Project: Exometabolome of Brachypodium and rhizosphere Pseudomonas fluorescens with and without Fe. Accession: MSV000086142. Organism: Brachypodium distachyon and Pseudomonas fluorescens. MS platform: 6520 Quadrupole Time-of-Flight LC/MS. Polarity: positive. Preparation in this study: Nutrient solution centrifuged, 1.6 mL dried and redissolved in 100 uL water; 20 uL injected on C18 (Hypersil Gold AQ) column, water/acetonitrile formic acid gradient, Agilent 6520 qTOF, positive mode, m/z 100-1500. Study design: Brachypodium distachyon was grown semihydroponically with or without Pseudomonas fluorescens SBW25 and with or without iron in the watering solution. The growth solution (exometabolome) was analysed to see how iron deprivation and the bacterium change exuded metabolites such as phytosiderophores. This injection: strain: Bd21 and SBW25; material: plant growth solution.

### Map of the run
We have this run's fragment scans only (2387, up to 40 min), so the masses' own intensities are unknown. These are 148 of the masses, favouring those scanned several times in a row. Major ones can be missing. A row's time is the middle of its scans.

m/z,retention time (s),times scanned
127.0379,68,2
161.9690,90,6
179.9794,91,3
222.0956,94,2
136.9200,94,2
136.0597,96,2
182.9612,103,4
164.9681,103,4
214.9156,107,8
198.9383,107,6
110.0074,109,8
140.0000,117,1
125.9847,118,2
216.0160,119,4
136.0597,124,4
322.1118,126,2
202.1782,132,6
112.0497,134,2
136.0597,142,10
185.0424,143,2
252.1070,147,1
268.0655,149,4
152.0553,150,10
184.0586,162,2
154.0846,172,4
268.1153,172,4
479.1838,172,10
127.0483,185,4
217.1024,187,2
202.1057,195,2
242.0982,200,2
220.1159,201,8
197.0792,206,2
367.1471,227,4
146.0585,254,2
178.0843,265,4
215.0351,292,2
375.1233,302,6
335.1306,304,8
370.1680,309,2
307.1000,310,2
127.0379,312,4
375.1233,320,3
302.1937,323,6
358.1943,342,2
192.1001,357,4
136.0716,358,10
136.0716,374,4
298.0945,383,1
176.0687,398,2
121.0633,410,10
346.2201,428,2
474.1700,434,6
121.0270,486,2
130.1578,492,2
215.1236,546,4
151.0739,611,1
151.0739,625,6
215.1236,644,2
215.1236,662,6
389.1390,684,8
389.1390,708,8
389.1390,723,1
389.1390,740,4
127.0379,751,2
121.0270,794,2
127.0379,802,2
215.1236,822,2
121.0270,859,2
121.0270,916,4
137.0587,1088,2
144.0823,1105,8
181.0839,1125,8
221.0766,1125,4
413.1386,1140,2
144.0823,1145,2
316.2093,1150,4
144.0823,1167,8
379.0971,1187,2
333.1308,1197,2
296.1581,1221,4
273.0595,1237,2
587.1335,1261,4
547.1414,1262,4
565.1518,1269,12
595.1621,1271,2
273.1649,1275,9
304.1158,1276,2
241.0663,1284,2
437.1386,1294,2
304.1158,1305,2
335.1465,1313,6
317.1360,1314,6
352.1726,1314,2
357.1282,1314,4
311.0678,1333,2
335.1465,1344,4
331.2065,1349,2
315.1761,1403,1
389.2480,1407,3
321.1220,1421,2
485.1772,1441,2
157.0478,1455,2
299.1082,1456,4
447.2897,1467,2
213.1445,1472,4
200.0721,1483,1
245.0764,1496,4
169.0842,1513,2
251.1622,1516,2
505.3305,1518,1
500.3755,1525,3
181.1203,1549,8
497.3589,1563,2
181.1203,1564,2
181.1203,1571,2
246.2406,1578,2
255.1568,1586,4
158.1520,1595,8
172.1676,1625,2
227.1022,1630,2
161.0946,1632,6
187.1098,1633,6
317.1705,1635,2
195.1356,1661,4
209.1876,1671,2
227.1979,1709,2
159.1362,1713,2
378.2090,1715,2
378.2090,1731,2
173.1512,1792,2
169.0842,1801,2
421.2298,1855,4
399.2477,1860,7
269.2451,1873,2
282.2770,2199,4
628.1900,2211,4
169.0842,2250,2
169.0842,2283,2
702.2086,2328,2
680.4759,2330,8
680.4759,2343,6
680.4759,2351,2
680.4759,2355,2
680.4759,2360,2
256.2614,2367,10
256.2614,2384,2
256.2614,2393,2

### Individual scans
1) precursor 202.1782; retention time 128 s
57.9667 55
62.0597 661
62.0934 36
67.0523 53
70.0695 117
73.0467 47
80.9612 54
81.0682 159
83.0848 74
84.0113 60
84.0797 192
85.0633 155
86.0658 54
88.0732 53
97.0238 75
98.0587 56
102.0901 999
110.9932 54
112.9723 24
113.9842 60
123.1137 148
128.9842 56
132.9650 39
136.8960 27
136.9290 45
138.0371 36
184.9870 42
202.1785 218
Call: C11H23NO2, seen as [M+H]+; assigned to 4-Hydroxy-1-(2-hydroxyethyl)-2,2,6,6-tetramethylpiperidine, CC1(C)CC(O)CC(C)(C)N1CCO.
Candidates for C11H23NO2 [M+H]+, with the chance of each: 1.00 4-Hydroxy-1-(2-hydroxyethyl)-2,2,6,6-tetramethylpiperidine, CC1(C)CC(O)CC(C)(C)N1CCO | 0.00 none of these
Annotated peaks: 62.0597 = C2H8NO+ | 81.0682 = C6H9+ | 83.0848 = C6H11+ | 84.0797 = C5H10N+ tetrahydropyridinium (piperidine type) | 85.0633 = C5H9O+ | 98.0587 = C5H8NO+ | 102.0901 = C5H12NO+ | 202.1785 = precursor

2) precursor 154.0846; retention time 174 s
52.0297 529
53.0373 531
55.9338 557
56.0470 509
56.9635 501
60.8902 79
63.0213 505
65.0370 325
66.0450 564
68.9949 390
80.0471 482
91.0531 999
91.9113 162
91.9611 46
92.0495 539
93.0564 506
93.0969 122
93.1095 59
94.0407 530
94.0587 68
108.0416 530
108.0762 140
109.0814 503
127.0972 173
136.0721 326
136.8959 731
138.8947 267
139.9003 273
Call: C8H12NO2+; most likely C8H11NO2 as [M+H]+. No structure assigned. Some main peaks are unassigned, so the spectrum may be mixed.

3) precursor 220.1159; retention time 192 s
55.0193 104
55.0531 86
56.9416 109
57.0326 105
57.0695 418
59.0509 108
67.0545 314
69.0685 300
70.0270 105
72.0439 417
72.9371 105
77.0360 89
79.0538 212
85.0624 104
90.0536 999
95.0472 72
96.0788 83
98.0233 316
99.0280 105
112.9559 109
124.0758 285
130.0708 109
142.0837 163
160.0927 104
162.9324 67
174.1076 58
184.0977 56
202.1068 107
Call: [M+H]+ of C9H17NO5. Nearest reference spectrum pantothenic acid, CC(C)(CO)C(O)C(=O)NCCC(=O)O; the fit is partial, so an isomer is as likely.
Annotated peaks: 55.0531 = C4H7+ | 57.0695 = C4H9+ | 67.0545 = C5H7+ | 69.0685 = C5H9+ | 72.0439 = C3H6NO+ | 90.0536 = C3H8NO2+ | 98.0233 = C4H4NO2+ | 202.1068 = C9H16NO4+

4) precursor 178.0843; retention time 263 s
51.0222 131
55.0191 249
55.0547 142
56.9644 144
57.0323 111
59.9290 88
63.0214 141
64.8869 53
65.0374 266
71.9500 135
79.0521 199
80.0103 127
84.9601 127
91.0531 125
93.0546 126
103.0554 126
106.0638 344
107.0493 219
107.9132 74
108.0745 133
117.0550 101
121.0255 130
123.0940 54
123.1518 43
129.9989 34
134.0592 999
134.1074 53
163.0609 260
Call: C10H12NO2+; most likely C10H11NO2 as [M+H]+. No structure assigned.
Candidates for C10H11NO2 [M+H]+, with the chance of each: 0.13 4-methyl-5-(2-methyl-1,3-oxazol-4-yl)penta-2,4-dienal, CC(C=CC=O)=Cc1coc(C)n1 | 0.06 6-methoxy-3,4-dihydroisoquinolin-7-ol, COc1cc2c(cc1O)C=NCC2 | 0.81 none of these
Annotated peaks: 51.0222 = C4H3+ | 55.0547 = C4H7+ | 57.0323 = C3H5O+ | 63.0214 = C5H3+ | 65.0374 = C5H5+ | 91.0531 = C7H7+ | 106.0638 = C7H8N+ | 107.0493 = C7H7O+ | 134.0592 = C8H8NO+ | 163.0609 = C9H9NO2+•

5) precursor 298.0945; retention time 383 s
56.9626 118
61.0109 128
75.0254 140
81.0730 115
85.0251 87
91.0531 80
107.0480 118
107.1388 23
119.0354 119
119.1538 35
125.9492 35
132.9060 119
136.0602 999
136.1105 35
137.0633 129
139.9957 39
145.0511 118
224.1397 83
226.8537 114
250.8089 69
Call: [M+H]+ of C11H15N5O3S; a weak lead is 5'-methylthioadenosine, CSCC1OC(n2cnc3c(N)ncnc32)C(O)C1O or something close to it. Class: 5'-deoxyribonucleosides.
Candidates for C11H15N5O3S [M+H]+, with the chance of each: 0.32 5'-methylthioadenosine, CSCC1OC(n2cnc3c(N)ncnc32)C(O)C1O | 0.08 CSC1C(O)C(CO)OC1n1cnc2c(N)ncnc21 | 0.05 CC1(n2cnc3c(N)ncnc32)OC(CO)C(O)C1S | 0.04 2-(6-aminopurin-9-yl)-5-(2-sulfanylethyl)oxolane-3,4-diol, Nc1ncnc2c1ncn2C1OC(CCS)C(O)C1O | 0.51 none of these
Annotated peaks: 61.0109 = C2H5S+ | 75.0254 = C3H7S+ | 91.0531 = C7H7+ | 107.0480 = C7H7O+ | 119.0354 = C7H5NO+• | 136.0602 = C5H6N5+ | 145.0511 = C9H7NO+•

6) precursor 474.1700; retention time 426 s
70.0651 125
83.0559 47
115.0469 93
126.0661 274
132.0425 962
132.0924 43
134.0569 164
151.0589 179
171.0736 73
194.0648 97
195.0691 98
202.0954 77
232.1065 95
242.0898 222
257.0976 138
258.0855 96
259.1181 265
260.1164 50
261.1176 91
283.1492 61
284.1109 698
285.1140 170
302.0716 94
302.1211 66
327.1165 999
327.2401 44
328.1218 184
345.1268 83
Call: C20H24N7O7+; most likely C20H23N7O7 as [M+H]+. No structure assigned. Class: Carboxylic acids and derivatives.
Candidates for C20H23N7O7 [M+H]+, with the chance of each: 0.26 CN1C(=O)c2nc(N)nc(=O)n2CC1CNc1ccc(C(=O)NC(CCC(=O)O)C(=O)O)cc1 | 0.21 Folinic acid, Nc1nc(=O)c2c([nH]1)NCC(CNc1ccc(C(=O)NC(CCC(=O)O)C(=O)O)cc1)N2C=O | 0.53 none of these
Annotated peaks: 70.0651 = C4H8N+ | 132.0425 = C8H6NO+ | 151.0589 = C5H11O5+ | 202.0954 = C11H12N3O+ | 232.1065 = C12H14N3O2+ | 242.0898 = C13H12N3O2+ | 257.0976 = C8H13N6O4+ | 258.0855 = C13H12N3O3+ | 261.1176 = C9H17N4O5+ | 283.1492 = C11H19N6O3+ | 302.0716 = C9H12N5O7+ | 345.1268 = C15H17N6O4+

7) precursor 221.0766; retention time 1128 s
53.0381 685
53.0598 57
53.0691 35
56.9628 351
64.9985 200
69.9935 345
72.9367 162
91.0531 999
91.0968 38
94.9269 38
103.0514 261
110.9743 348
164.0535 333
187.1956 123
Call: C10H14NaO4+; most likely C10H14O4 as [M+Na]+. No structure assigned.
Candidates for C10H14O4 [M+Na]+, with the chance of each: 0.44 Guaifenesin, COc1ccccc1OCC(O)CO | 0.03 2-methoxycarbonyl-1-methylcyclohex-2-ene-1-carboxylic acid, COC(=O)C1=CCCCC1(C)C(=O)O | 0.53 none of these
Annotated peaks: 53.0381 = C4H5+ | 64.9985 = C2H2NaO+ | 91.0531 = C7H7+

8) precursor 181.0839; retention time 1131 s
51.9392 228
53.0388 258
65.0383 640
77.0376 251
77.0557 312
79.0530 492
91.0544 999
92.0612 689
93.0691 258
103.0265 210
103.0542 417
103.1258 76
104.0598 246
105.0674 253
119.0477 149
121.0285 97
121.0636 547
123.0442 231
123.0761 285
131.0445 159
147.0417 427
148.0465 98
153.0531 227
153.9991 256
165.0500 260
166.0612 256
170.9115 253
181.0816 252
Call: C10H13O3+; most likely C10H12O3 as [M+H]+. No structure assigned.
Annotated peaks: 53.0388 = C4H5+ | 65.0383 = C5H5+ | 77.0376 = C6H5+ | 79.0530 = C6H7+ | 91.0544 = C7H7+ | 92.0612 = C7H8+• | 93.0691 = C7H9+ | 103.0542 = C8H7+ | 119.0477 = C8H7O+ | 121.0636 = C8H9O+ | 153.0531 = C8H9O3+ | 166.0612 = C9H10O3+•

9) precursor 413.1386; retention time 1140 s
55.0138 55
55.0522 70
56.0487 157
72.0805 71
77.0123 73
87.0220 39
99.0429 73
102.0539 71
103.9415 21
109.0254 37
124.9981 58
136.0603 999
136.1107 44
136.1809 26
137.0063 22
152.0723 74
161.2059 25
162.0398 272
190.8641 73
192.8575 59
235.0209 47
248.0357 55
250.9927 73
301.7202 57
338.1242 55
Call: Likely N6-Threonylcarbamoyladenosine, CC(O)C(NC(=O)Nc1ncnc2c1ncn2C1OC(CO)C(O)C1O)C(=O)O (C15H20N6O8, [M+H]+). Class: Purine nucleosides.
Candidates for C15H20N6O8 [M+H]+, with the chance of each: 0.75 N6-Threonylcarbamoyladenosine, CC(O)C(NC(=O)Nc1ncnc2c1ncn2C1OC(CO)C(O)C1O)C(=O)O | 0.05 CC(O)C(N)C(=O)OC(=O)Nc1ncnc2c1ncn2C1OC(CO)C(O)C1O | 0.20 none of these
Annotated peaks: 56.0487 = C3H6N+ | 72.0805 = C4H10N+ | 77.0123 = C4HN2+ | 99.0429 = C5H7O2+ | 102.0539 = C4H8NO2+ | 124.9981 = C4HN2O3+ | 136.1107 = C9H14N+ | 162.0398 = C6H4N5O+ | 235.0209 = C11H7O6+

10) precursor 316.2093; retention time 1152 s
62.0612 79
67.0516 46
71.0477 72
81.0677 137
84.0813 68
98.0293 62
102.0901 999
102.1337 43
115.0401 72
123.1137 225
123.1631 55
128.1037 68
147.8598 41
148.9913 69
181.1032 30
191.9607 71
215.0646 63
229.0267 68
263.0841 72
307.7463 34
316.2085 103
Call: C16H30NO5+; most likely C16H29NO5 as [M+H]+. No structure assigned. This scan alone may not settle the call.
Annotated peaks: 71.0477 = C4H7O+ | 102.0901 = C5H12NO+ | 316.2085 = precursor

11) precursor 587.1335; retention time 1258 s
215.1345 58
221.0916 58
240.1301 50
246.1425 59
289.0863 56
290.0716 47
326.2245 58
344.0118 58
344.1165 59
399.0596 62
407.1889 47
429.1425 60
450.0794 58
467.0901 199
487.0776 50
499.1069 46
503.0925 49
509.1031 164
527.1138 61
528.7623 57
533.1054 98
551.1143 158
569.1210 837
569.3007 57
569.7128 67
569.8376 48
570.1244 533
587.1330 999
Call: [M+Na]+ of C26H28O14; probably Schaftoside, O=c1cc(-c2ccc(O)cc2)oc2c(C3OCC(O)C(O)C3O)c(O)c(C3OC(CO)C(O)C(O)C3O)c(O)c12 or a near isomer.
Candidates for C26H28O14 [M+Na]+, with the chance of each: 0.45 Schaftoside, O=c1cc(-c2ccc(O)cc2)oc2c(C3OCC(O)C(O)C3O)c(O)c(C3OC(CO)C(O)C(O)C3O)c(O)c12 | 0.22 Isoschaftoside, O=c1cc(-c2ccc(O)cc2)oc2c(C3OC(CO)C(O)C(O)C3O)c(O)c(C3OCC(O)C(O)C3O)c(O)c12 | 0.07 Apigenin 6-C-glucoside 8-C-arabinoside, O=c1cc(-c2ccc(O)cc2)oc2c(C3OC(CO)C(O)C3O)c(O)c(C3OC(CO)C(O)C(O)C3O)c(O)c12 | 0.06 O=c1cc(-c2ccc(O)cc2)oc2c(C3OC(CO)C(O)C(O)C3O)c(O)c(C3OC(CO)C(O)C3O)c(O)c12 | 0.04 6-C-(alpha-arabinosyl)-8-C-(beta-arabinosyl)chrysoeriol, COc1cc(-c2cc(=O)c3c(O)c(C4OCC(O)C(O)C4O)c(O)c(C4OCC(O)C(O)C4O)c3o2)ccc1O | 0.16 none of these
Annotated peaks: 221.0916 = C14H14NaO+ | 289.0863 = C10H18NaO8+ | 467.0901 = C22H20NaO10+ | 487.0776 = C21H20NaO12+ | 499.1069 = C21H23O14+ | 569.1210 = C26H26NaO13+ | 587.1330 = precursor

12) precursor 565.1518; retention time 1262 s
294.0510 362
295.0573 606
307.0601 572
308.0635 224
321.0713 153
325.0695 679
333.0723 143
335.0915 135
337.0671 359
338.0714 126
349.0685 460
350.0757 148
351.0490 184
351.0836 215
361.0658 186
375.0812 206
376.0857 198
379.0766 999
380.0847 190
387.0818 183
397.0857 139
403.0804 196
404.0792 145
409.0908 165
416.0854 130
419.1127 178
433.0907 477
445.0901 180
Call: [M+H]+ of C26H28O14. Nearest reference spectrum Schaftoside, c12oc(-c3ccc(O)cc3)cc(=O)c1c(O)c(C1OC(CO)C(O)C(O)C1O)c(O)c2C1OCC(O)C(O)C1O; the fit is partial, so an isomer is as likely. Alternative with the same formula: Isoschaftoside (O=c1cc(-c2ccc(O)cc2)oc2c(C3OC(CO)C(O)C(O)C3O)c(O)c(C3OCC(O)C(O)C3O)c(O)c12).
Annotated peaks: 294.0510 = C17H10O5+• | 295.0573 = C17H11O5+ | 321.0713 = C19H13O5+ | 325.0695 = C18H13O6+ | 337.0671 = C19H13O6+ | 350.0757 = C20H14O6+• | 351.0836 = C20H15O6+ | 380.0847 = C21H16O7+• | 387.0818 = C23H15O6+ | 403.0804 = C23H15O7+ | 419.1127 = C17H23O12+ | 433.0907 = C24H17O8+ | 445.0901 = C25H17O8+

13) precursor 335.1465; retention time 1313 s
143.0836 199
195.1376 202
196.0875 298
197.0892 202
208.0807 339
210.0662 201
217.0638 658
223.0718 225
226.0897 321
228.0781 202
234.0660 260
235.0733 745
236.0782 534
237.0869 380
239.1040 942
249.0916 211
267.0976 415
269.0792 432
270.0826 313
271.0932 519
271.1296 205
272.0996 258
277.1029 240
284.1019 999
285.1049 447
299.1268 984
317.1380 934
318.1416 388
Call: C18H23O6+; most likely C18H22O6 as [M+H]+. No structure assigned.
Candidates for C18H22O6 [M+H]+, with the chance of each: 0.30 COc1cc(CCO)cc(-c2cc(CCO)cc(OC)c2O)c1O | 0.11 COc1cc(CCc2cc(CO)c(O)c(OC)c2)cc(CO)c1O | 0.07 COc1cc(C(C)O)cc(-c2cc(C(C)O)cc(OC)c2O)c1O | 0.52 none of these
Annotated peaks: 143.0836 = C11H11+ | 195.1376 = C12H19O2+ | 196.0875 = C14H12O+• | 217.0638 = C16H9O+ | 234.0660 = C16H10O2+• | 235.0733 = C16H11O2+ | 239.1040 = C16H15O2+ | 267.0976 = C17H15O3+ | 269.0792 = C16H13O4+ | 271.0932 = C16H15O4+ | 271.1296 = C17H19O3+ | 277.1029 = C15H17O5+ | 284.1019 = C17H16O4+• | 299.1268 = C18H19O4+

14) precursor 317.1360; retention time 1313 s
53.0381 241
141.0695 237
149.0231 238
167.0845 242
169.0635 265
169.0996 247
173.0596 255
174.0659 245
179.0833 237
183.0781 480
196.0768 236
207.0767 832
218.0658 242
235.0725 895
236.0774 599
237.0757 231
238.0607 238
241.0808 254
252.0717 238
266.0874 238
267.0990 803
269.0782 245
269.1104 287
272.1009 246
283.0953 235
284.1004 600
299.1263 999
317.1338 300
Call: C18H21O5+; most likely C18H20O5 as [M+H]+. No structure assigned.
Annotated peaks: 53.0381 = C4H5+ | 141.0695 = C11H9+ | 149.0231 = C8H5O3+ | 167.0845 = C13H11+ | 169.0635 = C12H9O+ | 169.0996 = C13H13+ | 174.0659 = C11H10O2+• | 179.0833 = C14H11+ | 183.0781 = C13H11O+ | 235.0725 = C16H11O2+ | 238.0607 = C15H10O3+• | 267.0990 = C17H15O3+ | 269.0782 = C16H13O4+ | 272.1009 = C16H16O4+• | 283.0953 = C17H15O4+ | 284.1004 = C17H16O4+• | 299.1263 = C18H19O4+ | 317.1338 = precursor

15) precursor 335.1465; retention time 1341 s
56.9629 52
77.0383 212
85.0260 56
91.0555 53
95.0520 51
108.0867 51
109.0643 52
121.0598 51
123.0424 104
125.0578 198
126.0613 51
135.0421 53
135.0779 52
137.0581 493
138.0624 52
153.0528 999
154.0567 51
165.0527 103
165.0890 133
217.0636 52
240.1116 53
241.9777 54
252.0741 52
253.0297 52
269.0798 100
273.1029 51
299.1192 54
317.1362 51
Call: C18H23O6+; most likely C18H22O6 as [M+H]+. No structure assigned.
Annotated peaks: 77.0383 = C6H5+ | 109.0643 = C7H9O+ | 123.0424 = C7H7O2+ | 125.0578 = C7H9O2+ | 135.0421 = C8H7O2+ | 137.0581 = C8H9O2+ | 153.0528 = C8H9O3+ | 165.0527 = C9H9O3+ | 165.0890 = C10H13O2+ | 217.0636 = C16H9O+ | 269.0798 = C16H13O4+ | 317.1362 = C18H21O5+

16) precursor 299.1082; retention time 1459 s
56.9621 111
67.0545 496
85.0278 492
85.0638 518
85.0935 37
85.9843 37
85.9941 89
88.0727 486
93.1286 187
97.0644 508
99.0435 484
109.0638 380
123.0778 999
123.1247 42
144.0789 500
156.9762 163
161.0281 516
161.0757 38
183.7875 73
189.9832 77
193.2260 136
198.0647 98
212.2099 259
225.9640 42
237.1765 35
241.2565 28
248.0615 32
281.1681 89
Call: [M+Na]+ of C12H20O7; probably Triethyl citrate, CCOC(=O)CC(O)(CC(=O)OCC)C(=O)OCC or a near isomer. This scan alone may not settle the call.
Candidates for C12H20O7 [M+Na]+, with the chance of each: 0.39 Triethyl citrate, CCOC(=O)CC(O)(CC(=O)OCC)C(=O)OCC | 0.61 none of these
Annotated peaks: 67.0545 = C5H7+ | 85.0278 = C4H5O2+ | 85.0638 = C5H9O+ | 97.0644 = C6H9O+ | 99.0435 = C5H7O2+ | 109.0638 = C7H9O+ | 123.0778 = C6H12NaO+

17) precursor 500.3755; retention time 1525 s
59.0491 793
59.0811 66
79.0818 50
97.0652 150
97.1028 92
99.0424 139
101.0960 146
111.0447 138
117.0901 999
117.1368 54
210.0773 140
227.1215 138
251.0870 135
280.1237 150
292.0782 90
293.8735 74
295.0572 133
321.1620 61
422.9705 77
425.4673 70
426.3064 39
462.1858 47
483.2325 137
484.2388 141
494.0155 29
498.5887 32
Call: Likely PPG (8), CC(O)COC(C)COC(C)COC(C)COC(C)COC(C)COC(C)COC(C)CO (C24H50O9, [M+NH4]+).
Candidates for C24H50O9 [M+NH4]+, with the chance of each: 0.83 PPG (8), CC(O)COC(C)COC(C)COC(C)COC(C)COC(C)COC(C)COC(C)CO | 0.17 none of these
Annotated peaks: 59.0491 = C3H7O+ | 99.0424 = C5H7O2+ | 101.0960 = C6H13O+ | 117.0901 = C6H13O2+

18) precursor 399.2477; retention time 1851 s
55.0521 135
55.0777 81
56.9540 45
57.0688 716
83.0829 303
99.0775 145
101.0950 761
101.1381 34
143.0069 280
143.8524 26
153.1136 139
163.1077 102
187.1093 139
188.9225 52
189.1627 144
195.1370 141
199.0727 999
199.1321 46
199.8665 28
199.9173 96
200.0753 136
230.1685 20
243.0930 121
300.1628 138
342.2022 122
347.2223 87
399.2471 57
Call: [M+H]+ of C18H39O7P; best candidate, uncertain: Tri(butoxyethyl)phosphate, CCCCOCCOP(=O)(OCCOCCCC)OCCOCCCC.

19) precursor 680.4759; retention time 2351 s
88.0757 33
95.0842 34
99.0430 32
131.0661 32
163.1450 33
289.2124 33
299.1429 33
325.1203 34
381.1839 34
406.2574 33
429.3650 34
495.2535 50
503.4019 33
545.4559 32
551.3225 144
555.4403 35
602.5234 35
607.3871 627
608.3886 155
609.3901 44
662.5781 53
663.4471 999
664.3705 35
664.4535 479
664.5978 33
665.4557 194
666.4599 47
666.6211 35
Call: [M+NH4]+ of C42H63O4P; best candidate, uncertain: Tris(2,4-di-tert-butylphenyl)phosphate, CC(C)(C)c1ccc(OP(=O)(Oc2ccc(C(C)(C)C)cc2C(C)(C)C)Oc2ccc(C(C)(C)C)cc2C(C)(C)C)c(C(C)(C)C)c1.
Candidates for C42H63O4P [M+NH4]+, with the chance of each: 0.64 Tris(2,4-di-tert-butylphenyl)phosphate, CC(C)(C)c1ccc(OP(=O)(Oc2ccc(C(C)(C)C)cc2C(C)(C)C)Oc2ccc(C(C)(C)C)cc2C(C)(C)C)c(C(C)(C)C)c1 | 0.36 none of these
Annotated peaks: 551.3225 = C34H48O4P+ | 607.3871 = C38H56O4P+ | 663.4471 = C42H64O4P+

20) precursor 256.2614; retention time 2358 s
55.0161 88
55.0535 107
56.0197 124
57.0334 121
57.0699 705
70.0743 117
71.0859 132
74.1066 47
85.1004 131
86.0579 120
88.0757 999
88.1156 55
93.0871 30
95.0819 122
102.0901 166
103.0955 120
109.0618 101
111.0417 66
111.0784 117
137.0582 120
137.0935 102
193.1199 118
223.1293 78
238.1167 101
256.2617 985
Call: C16H34NO+; most likely C16H33NO as [M+H]+. No structure assigned.
Annotated peaks: 55.0535 = C4H7+ | 57.0334 = C3H5O+ | 57.0699 = C4H9+ | 71.0859 = C5H11+ | 85.1004 = C6H13+ | 88.0757 = C4H10NO+ | 102.0901 = C5H12NO+ | 256.2617 = precursor

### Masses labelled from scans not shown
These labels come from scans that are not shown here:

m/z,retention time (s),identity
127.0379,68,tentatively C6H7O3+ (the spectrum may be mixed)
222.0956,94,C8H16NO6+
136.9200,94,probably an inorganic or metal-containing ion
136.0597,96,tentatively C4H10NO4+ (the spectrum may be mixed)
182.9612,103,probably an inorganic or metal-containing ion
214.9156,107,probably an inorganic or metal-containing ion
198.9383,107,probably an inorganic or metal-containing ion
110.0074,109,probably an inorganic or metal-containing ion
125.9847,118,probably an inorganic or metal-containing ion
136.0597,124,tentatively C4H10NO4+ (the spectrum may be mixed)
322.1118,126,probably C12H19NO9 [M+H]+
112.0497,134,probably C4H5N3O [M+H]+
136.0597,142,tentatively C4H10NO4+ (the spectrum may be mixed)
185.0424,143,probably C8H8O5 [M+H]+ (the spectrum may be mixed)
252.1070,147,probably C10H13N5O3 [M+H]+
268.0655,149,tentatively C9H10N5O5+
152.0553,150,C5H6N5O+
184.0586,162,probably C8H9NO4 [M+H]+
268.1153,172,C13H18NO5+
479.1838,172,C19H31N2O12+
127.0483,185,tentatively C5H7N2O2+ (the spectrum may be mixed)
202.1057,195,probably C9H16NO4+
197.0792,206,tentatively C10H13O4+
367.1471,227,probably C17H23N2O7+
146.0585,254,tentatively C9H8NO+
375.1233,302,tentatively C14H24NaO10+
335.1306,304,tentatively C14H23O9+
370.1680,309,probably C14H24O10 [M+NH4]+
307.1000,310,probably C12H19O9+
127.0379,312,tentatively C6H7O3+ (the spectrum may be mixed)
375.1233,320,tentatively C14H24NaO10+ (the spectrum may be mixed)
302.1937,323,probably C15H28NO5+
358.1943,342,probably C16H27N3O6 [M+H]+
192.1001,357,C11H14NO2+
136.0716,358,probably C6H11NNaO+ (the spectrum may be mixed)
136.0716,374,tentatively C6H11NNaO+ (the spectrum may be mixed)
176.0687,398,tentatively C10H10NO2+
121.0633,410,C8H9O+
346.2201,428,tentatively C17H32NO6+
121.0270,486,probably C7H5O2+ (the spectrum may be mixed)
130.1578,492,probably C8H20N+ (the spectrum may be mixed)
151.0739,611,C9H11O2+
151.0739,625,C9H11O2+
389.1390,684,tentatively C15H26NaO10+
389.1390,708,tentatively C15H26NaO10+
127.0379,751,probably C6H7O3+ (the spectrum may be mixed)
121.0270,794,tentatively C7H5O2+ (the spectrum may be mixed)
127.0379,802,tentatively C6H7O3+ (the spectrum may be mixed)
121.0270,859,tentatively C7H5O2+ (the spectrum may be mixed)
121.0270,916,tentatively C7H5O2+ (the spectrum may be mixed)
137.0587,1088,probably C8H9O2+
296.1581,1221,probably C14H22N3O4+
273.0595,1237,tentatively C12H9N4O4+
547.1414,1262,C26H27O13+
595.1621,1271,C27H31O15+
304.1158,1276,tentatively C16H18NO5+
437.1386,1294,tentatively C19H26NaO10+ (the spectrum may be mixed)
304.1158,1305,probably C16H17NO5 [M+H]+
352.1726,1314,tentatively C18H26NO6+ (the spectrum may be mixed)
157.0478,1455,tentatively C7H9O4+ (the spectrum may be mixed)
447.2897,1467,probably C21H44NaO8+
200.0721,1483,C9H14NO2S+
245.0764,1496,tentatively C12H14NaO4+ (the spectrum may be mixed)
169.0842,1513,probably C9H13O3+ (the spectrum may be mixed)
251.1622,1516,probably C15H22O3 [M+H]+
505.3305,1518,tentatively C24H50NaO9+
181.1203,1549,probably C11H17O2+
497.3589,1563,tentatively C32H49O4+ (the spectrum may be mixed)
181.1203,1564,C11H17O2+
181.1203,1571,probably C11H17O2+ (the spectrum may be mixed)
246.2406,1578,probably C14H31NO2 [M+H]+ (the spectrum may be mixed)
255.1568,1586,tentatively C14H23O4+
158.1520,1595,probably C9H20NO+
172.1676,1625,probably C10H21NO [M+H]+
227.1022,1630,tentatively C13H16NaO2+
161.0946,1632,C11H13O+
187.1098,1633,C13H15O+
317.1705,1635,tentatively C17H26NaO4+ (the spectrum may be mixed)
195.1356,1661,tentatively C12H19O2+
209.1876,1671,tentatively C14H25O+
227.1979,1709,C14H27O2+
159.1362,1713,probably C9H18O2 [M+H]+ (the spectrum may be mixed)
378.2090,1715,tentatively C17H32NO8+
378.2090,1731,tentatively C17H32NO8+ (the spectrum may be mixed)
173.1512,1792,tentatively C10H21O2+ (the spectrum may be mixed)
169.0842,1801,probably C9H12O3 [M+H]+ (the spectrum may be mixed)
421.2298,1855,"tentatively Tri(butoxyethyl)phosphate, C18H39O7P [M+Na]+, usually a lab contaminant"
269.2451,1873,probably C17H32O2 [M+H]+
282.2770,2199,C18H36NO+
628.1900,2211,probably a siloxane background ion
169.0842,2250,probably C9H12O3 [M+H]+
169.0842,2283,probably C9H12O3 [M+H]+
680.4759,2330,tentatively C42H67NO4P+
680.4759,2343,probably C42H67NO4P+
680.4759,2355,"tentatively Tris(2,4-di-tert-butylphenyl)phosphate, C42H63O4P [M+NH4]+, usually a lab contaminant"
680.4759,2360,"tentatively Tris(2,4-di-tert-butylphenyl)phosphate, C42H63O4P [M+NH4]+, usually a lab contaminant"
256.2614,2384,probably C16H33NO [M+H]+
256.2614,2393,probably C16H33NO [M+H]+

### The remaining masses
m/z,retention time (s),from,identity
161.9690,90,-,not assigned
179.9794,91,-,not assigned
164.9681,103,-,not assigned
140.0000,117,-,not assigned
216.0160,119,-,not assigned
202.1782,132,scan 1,"4-Hydroxy-1-(2-hydroxyethyl)-2,2,6,6-tetramethylpiperidine, C11H23NO2 [M+H]+, usually a lab contaminant"
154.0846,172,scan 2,probably C8H11NO2 [M+H]+ (the spectrum may be mixed)
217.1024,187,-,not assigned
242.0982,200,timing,probably [M+Na]+ of the molecule that gives 220.1159 (tentatively pantothenic acid or an isomer)
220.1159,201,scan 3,"tentatively pantothenic acid or an isomer, C9H17NO5 [M+H]+"
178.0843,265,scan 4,probably C10H11NO2 [M+H]+
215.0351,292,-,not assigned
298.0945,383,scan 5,"tentatively 5'-methylthioadenosine or an isomer, C11H15N5O3S [M+H]+"
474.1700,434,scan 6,probably C20H23N7O7 [M+H]+
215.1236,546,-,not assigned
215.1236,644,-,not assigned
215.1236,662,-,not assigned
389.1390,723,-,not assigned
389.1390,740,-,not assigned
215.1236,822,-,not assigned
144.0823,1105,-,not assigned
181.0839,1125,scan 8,probably C10H12O3 [M+H]+
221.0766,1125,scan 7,probably C10H14O4 [M+Na]+
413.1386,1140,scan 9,"likely N6-Threonylcarbamoyladenosine, C15H20N6O8 [M+H]+"
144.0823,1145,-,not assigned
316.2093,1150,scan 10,probably C16H29NO5 [M+H]+
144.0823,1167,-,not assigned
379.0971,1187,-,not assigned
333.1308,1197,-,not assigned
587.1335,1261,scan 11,"likely Schaftoside or an isomer, C26H28O14 [M+Na]+"
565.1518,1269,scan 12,"tentatively Schaftoside or an isomer, C26H28O14 [M+H]+"
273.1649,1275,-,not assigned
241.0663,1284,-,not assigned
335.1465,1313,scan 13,probably C18H22O6 [M+H]+
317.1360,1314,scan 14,probably C18H20O5 [M+H]+
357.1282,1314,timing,probably [M+Na]+ of the molecule that gives 335.1465 (C18H22O6)
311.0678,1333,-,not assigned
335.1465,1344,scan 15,probably C18H22O6 [M+H]+
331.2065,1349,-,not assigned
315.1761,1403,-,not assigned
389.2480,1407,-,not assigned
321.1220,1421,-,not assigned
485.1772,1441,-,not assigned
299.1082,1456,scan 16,"likely Triethyl citrate or an isomer, C12H20O7 [M+Na]+, usually a lab contaminant"
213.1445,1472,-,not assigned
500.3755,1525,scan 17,"likely PPG (8), C24H50O9 [M+NH4]+, usually a lab contaminant"
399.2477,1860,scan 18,"tentatively Tri(butoxyethyl)phosphate, C18H39O7P [M+H]+, usually a lab contaminant"
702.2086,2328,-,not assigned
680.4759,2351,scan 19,"tentatively Tris(2,4-di-tert-butylphenyl)phosphate, C42H63O4P [M+NH4]+, usually a lab contaminant"
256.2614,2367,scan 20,probably C16H33NO [M+H]+

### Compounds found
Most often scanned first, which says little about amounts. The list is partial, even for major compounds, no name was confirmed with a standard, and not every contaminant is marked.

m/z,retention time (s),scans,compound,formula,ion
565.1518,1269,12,tentatively Schaftoside or an isomer,C26H28O14,[M+H]+
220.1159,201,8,tentatively pantothenic acid or an isomer,C9H17NO5,[M+H]+
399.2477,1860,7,"tentatively Tri(butoxyethyl)phosphate, usually a lab contaminant",C18H39O7P,[M+H]+
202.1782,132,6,"4-Hydroxy-1-(2-hydroxyethyl)-2,2,6,6-tetramethylpiperidine, usually a lab contaminant",C11H23NO2,[M+H]+
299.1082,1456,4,"likely Triethyl citrate or an isomer, usually a lab contaminant",C12H20O7,[M+Na]+
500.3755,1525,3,"likely PPG (8), usually a lab contaminant",C24H50O9,[M+NH4]+
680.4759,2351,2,"tentatively Tris(2,4-di-tert-butylphenyl)phosphate, usually a lab contaminant",C42H63O4P,[M+NH4]+
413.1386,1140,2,likely N6-Threonylcarbamoyladenosine,C15H20N6O8,[M+H]+
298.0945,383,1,tentatively 5'-methylthioadenosine or an isomer,C11H15N5O3S,[M+H]+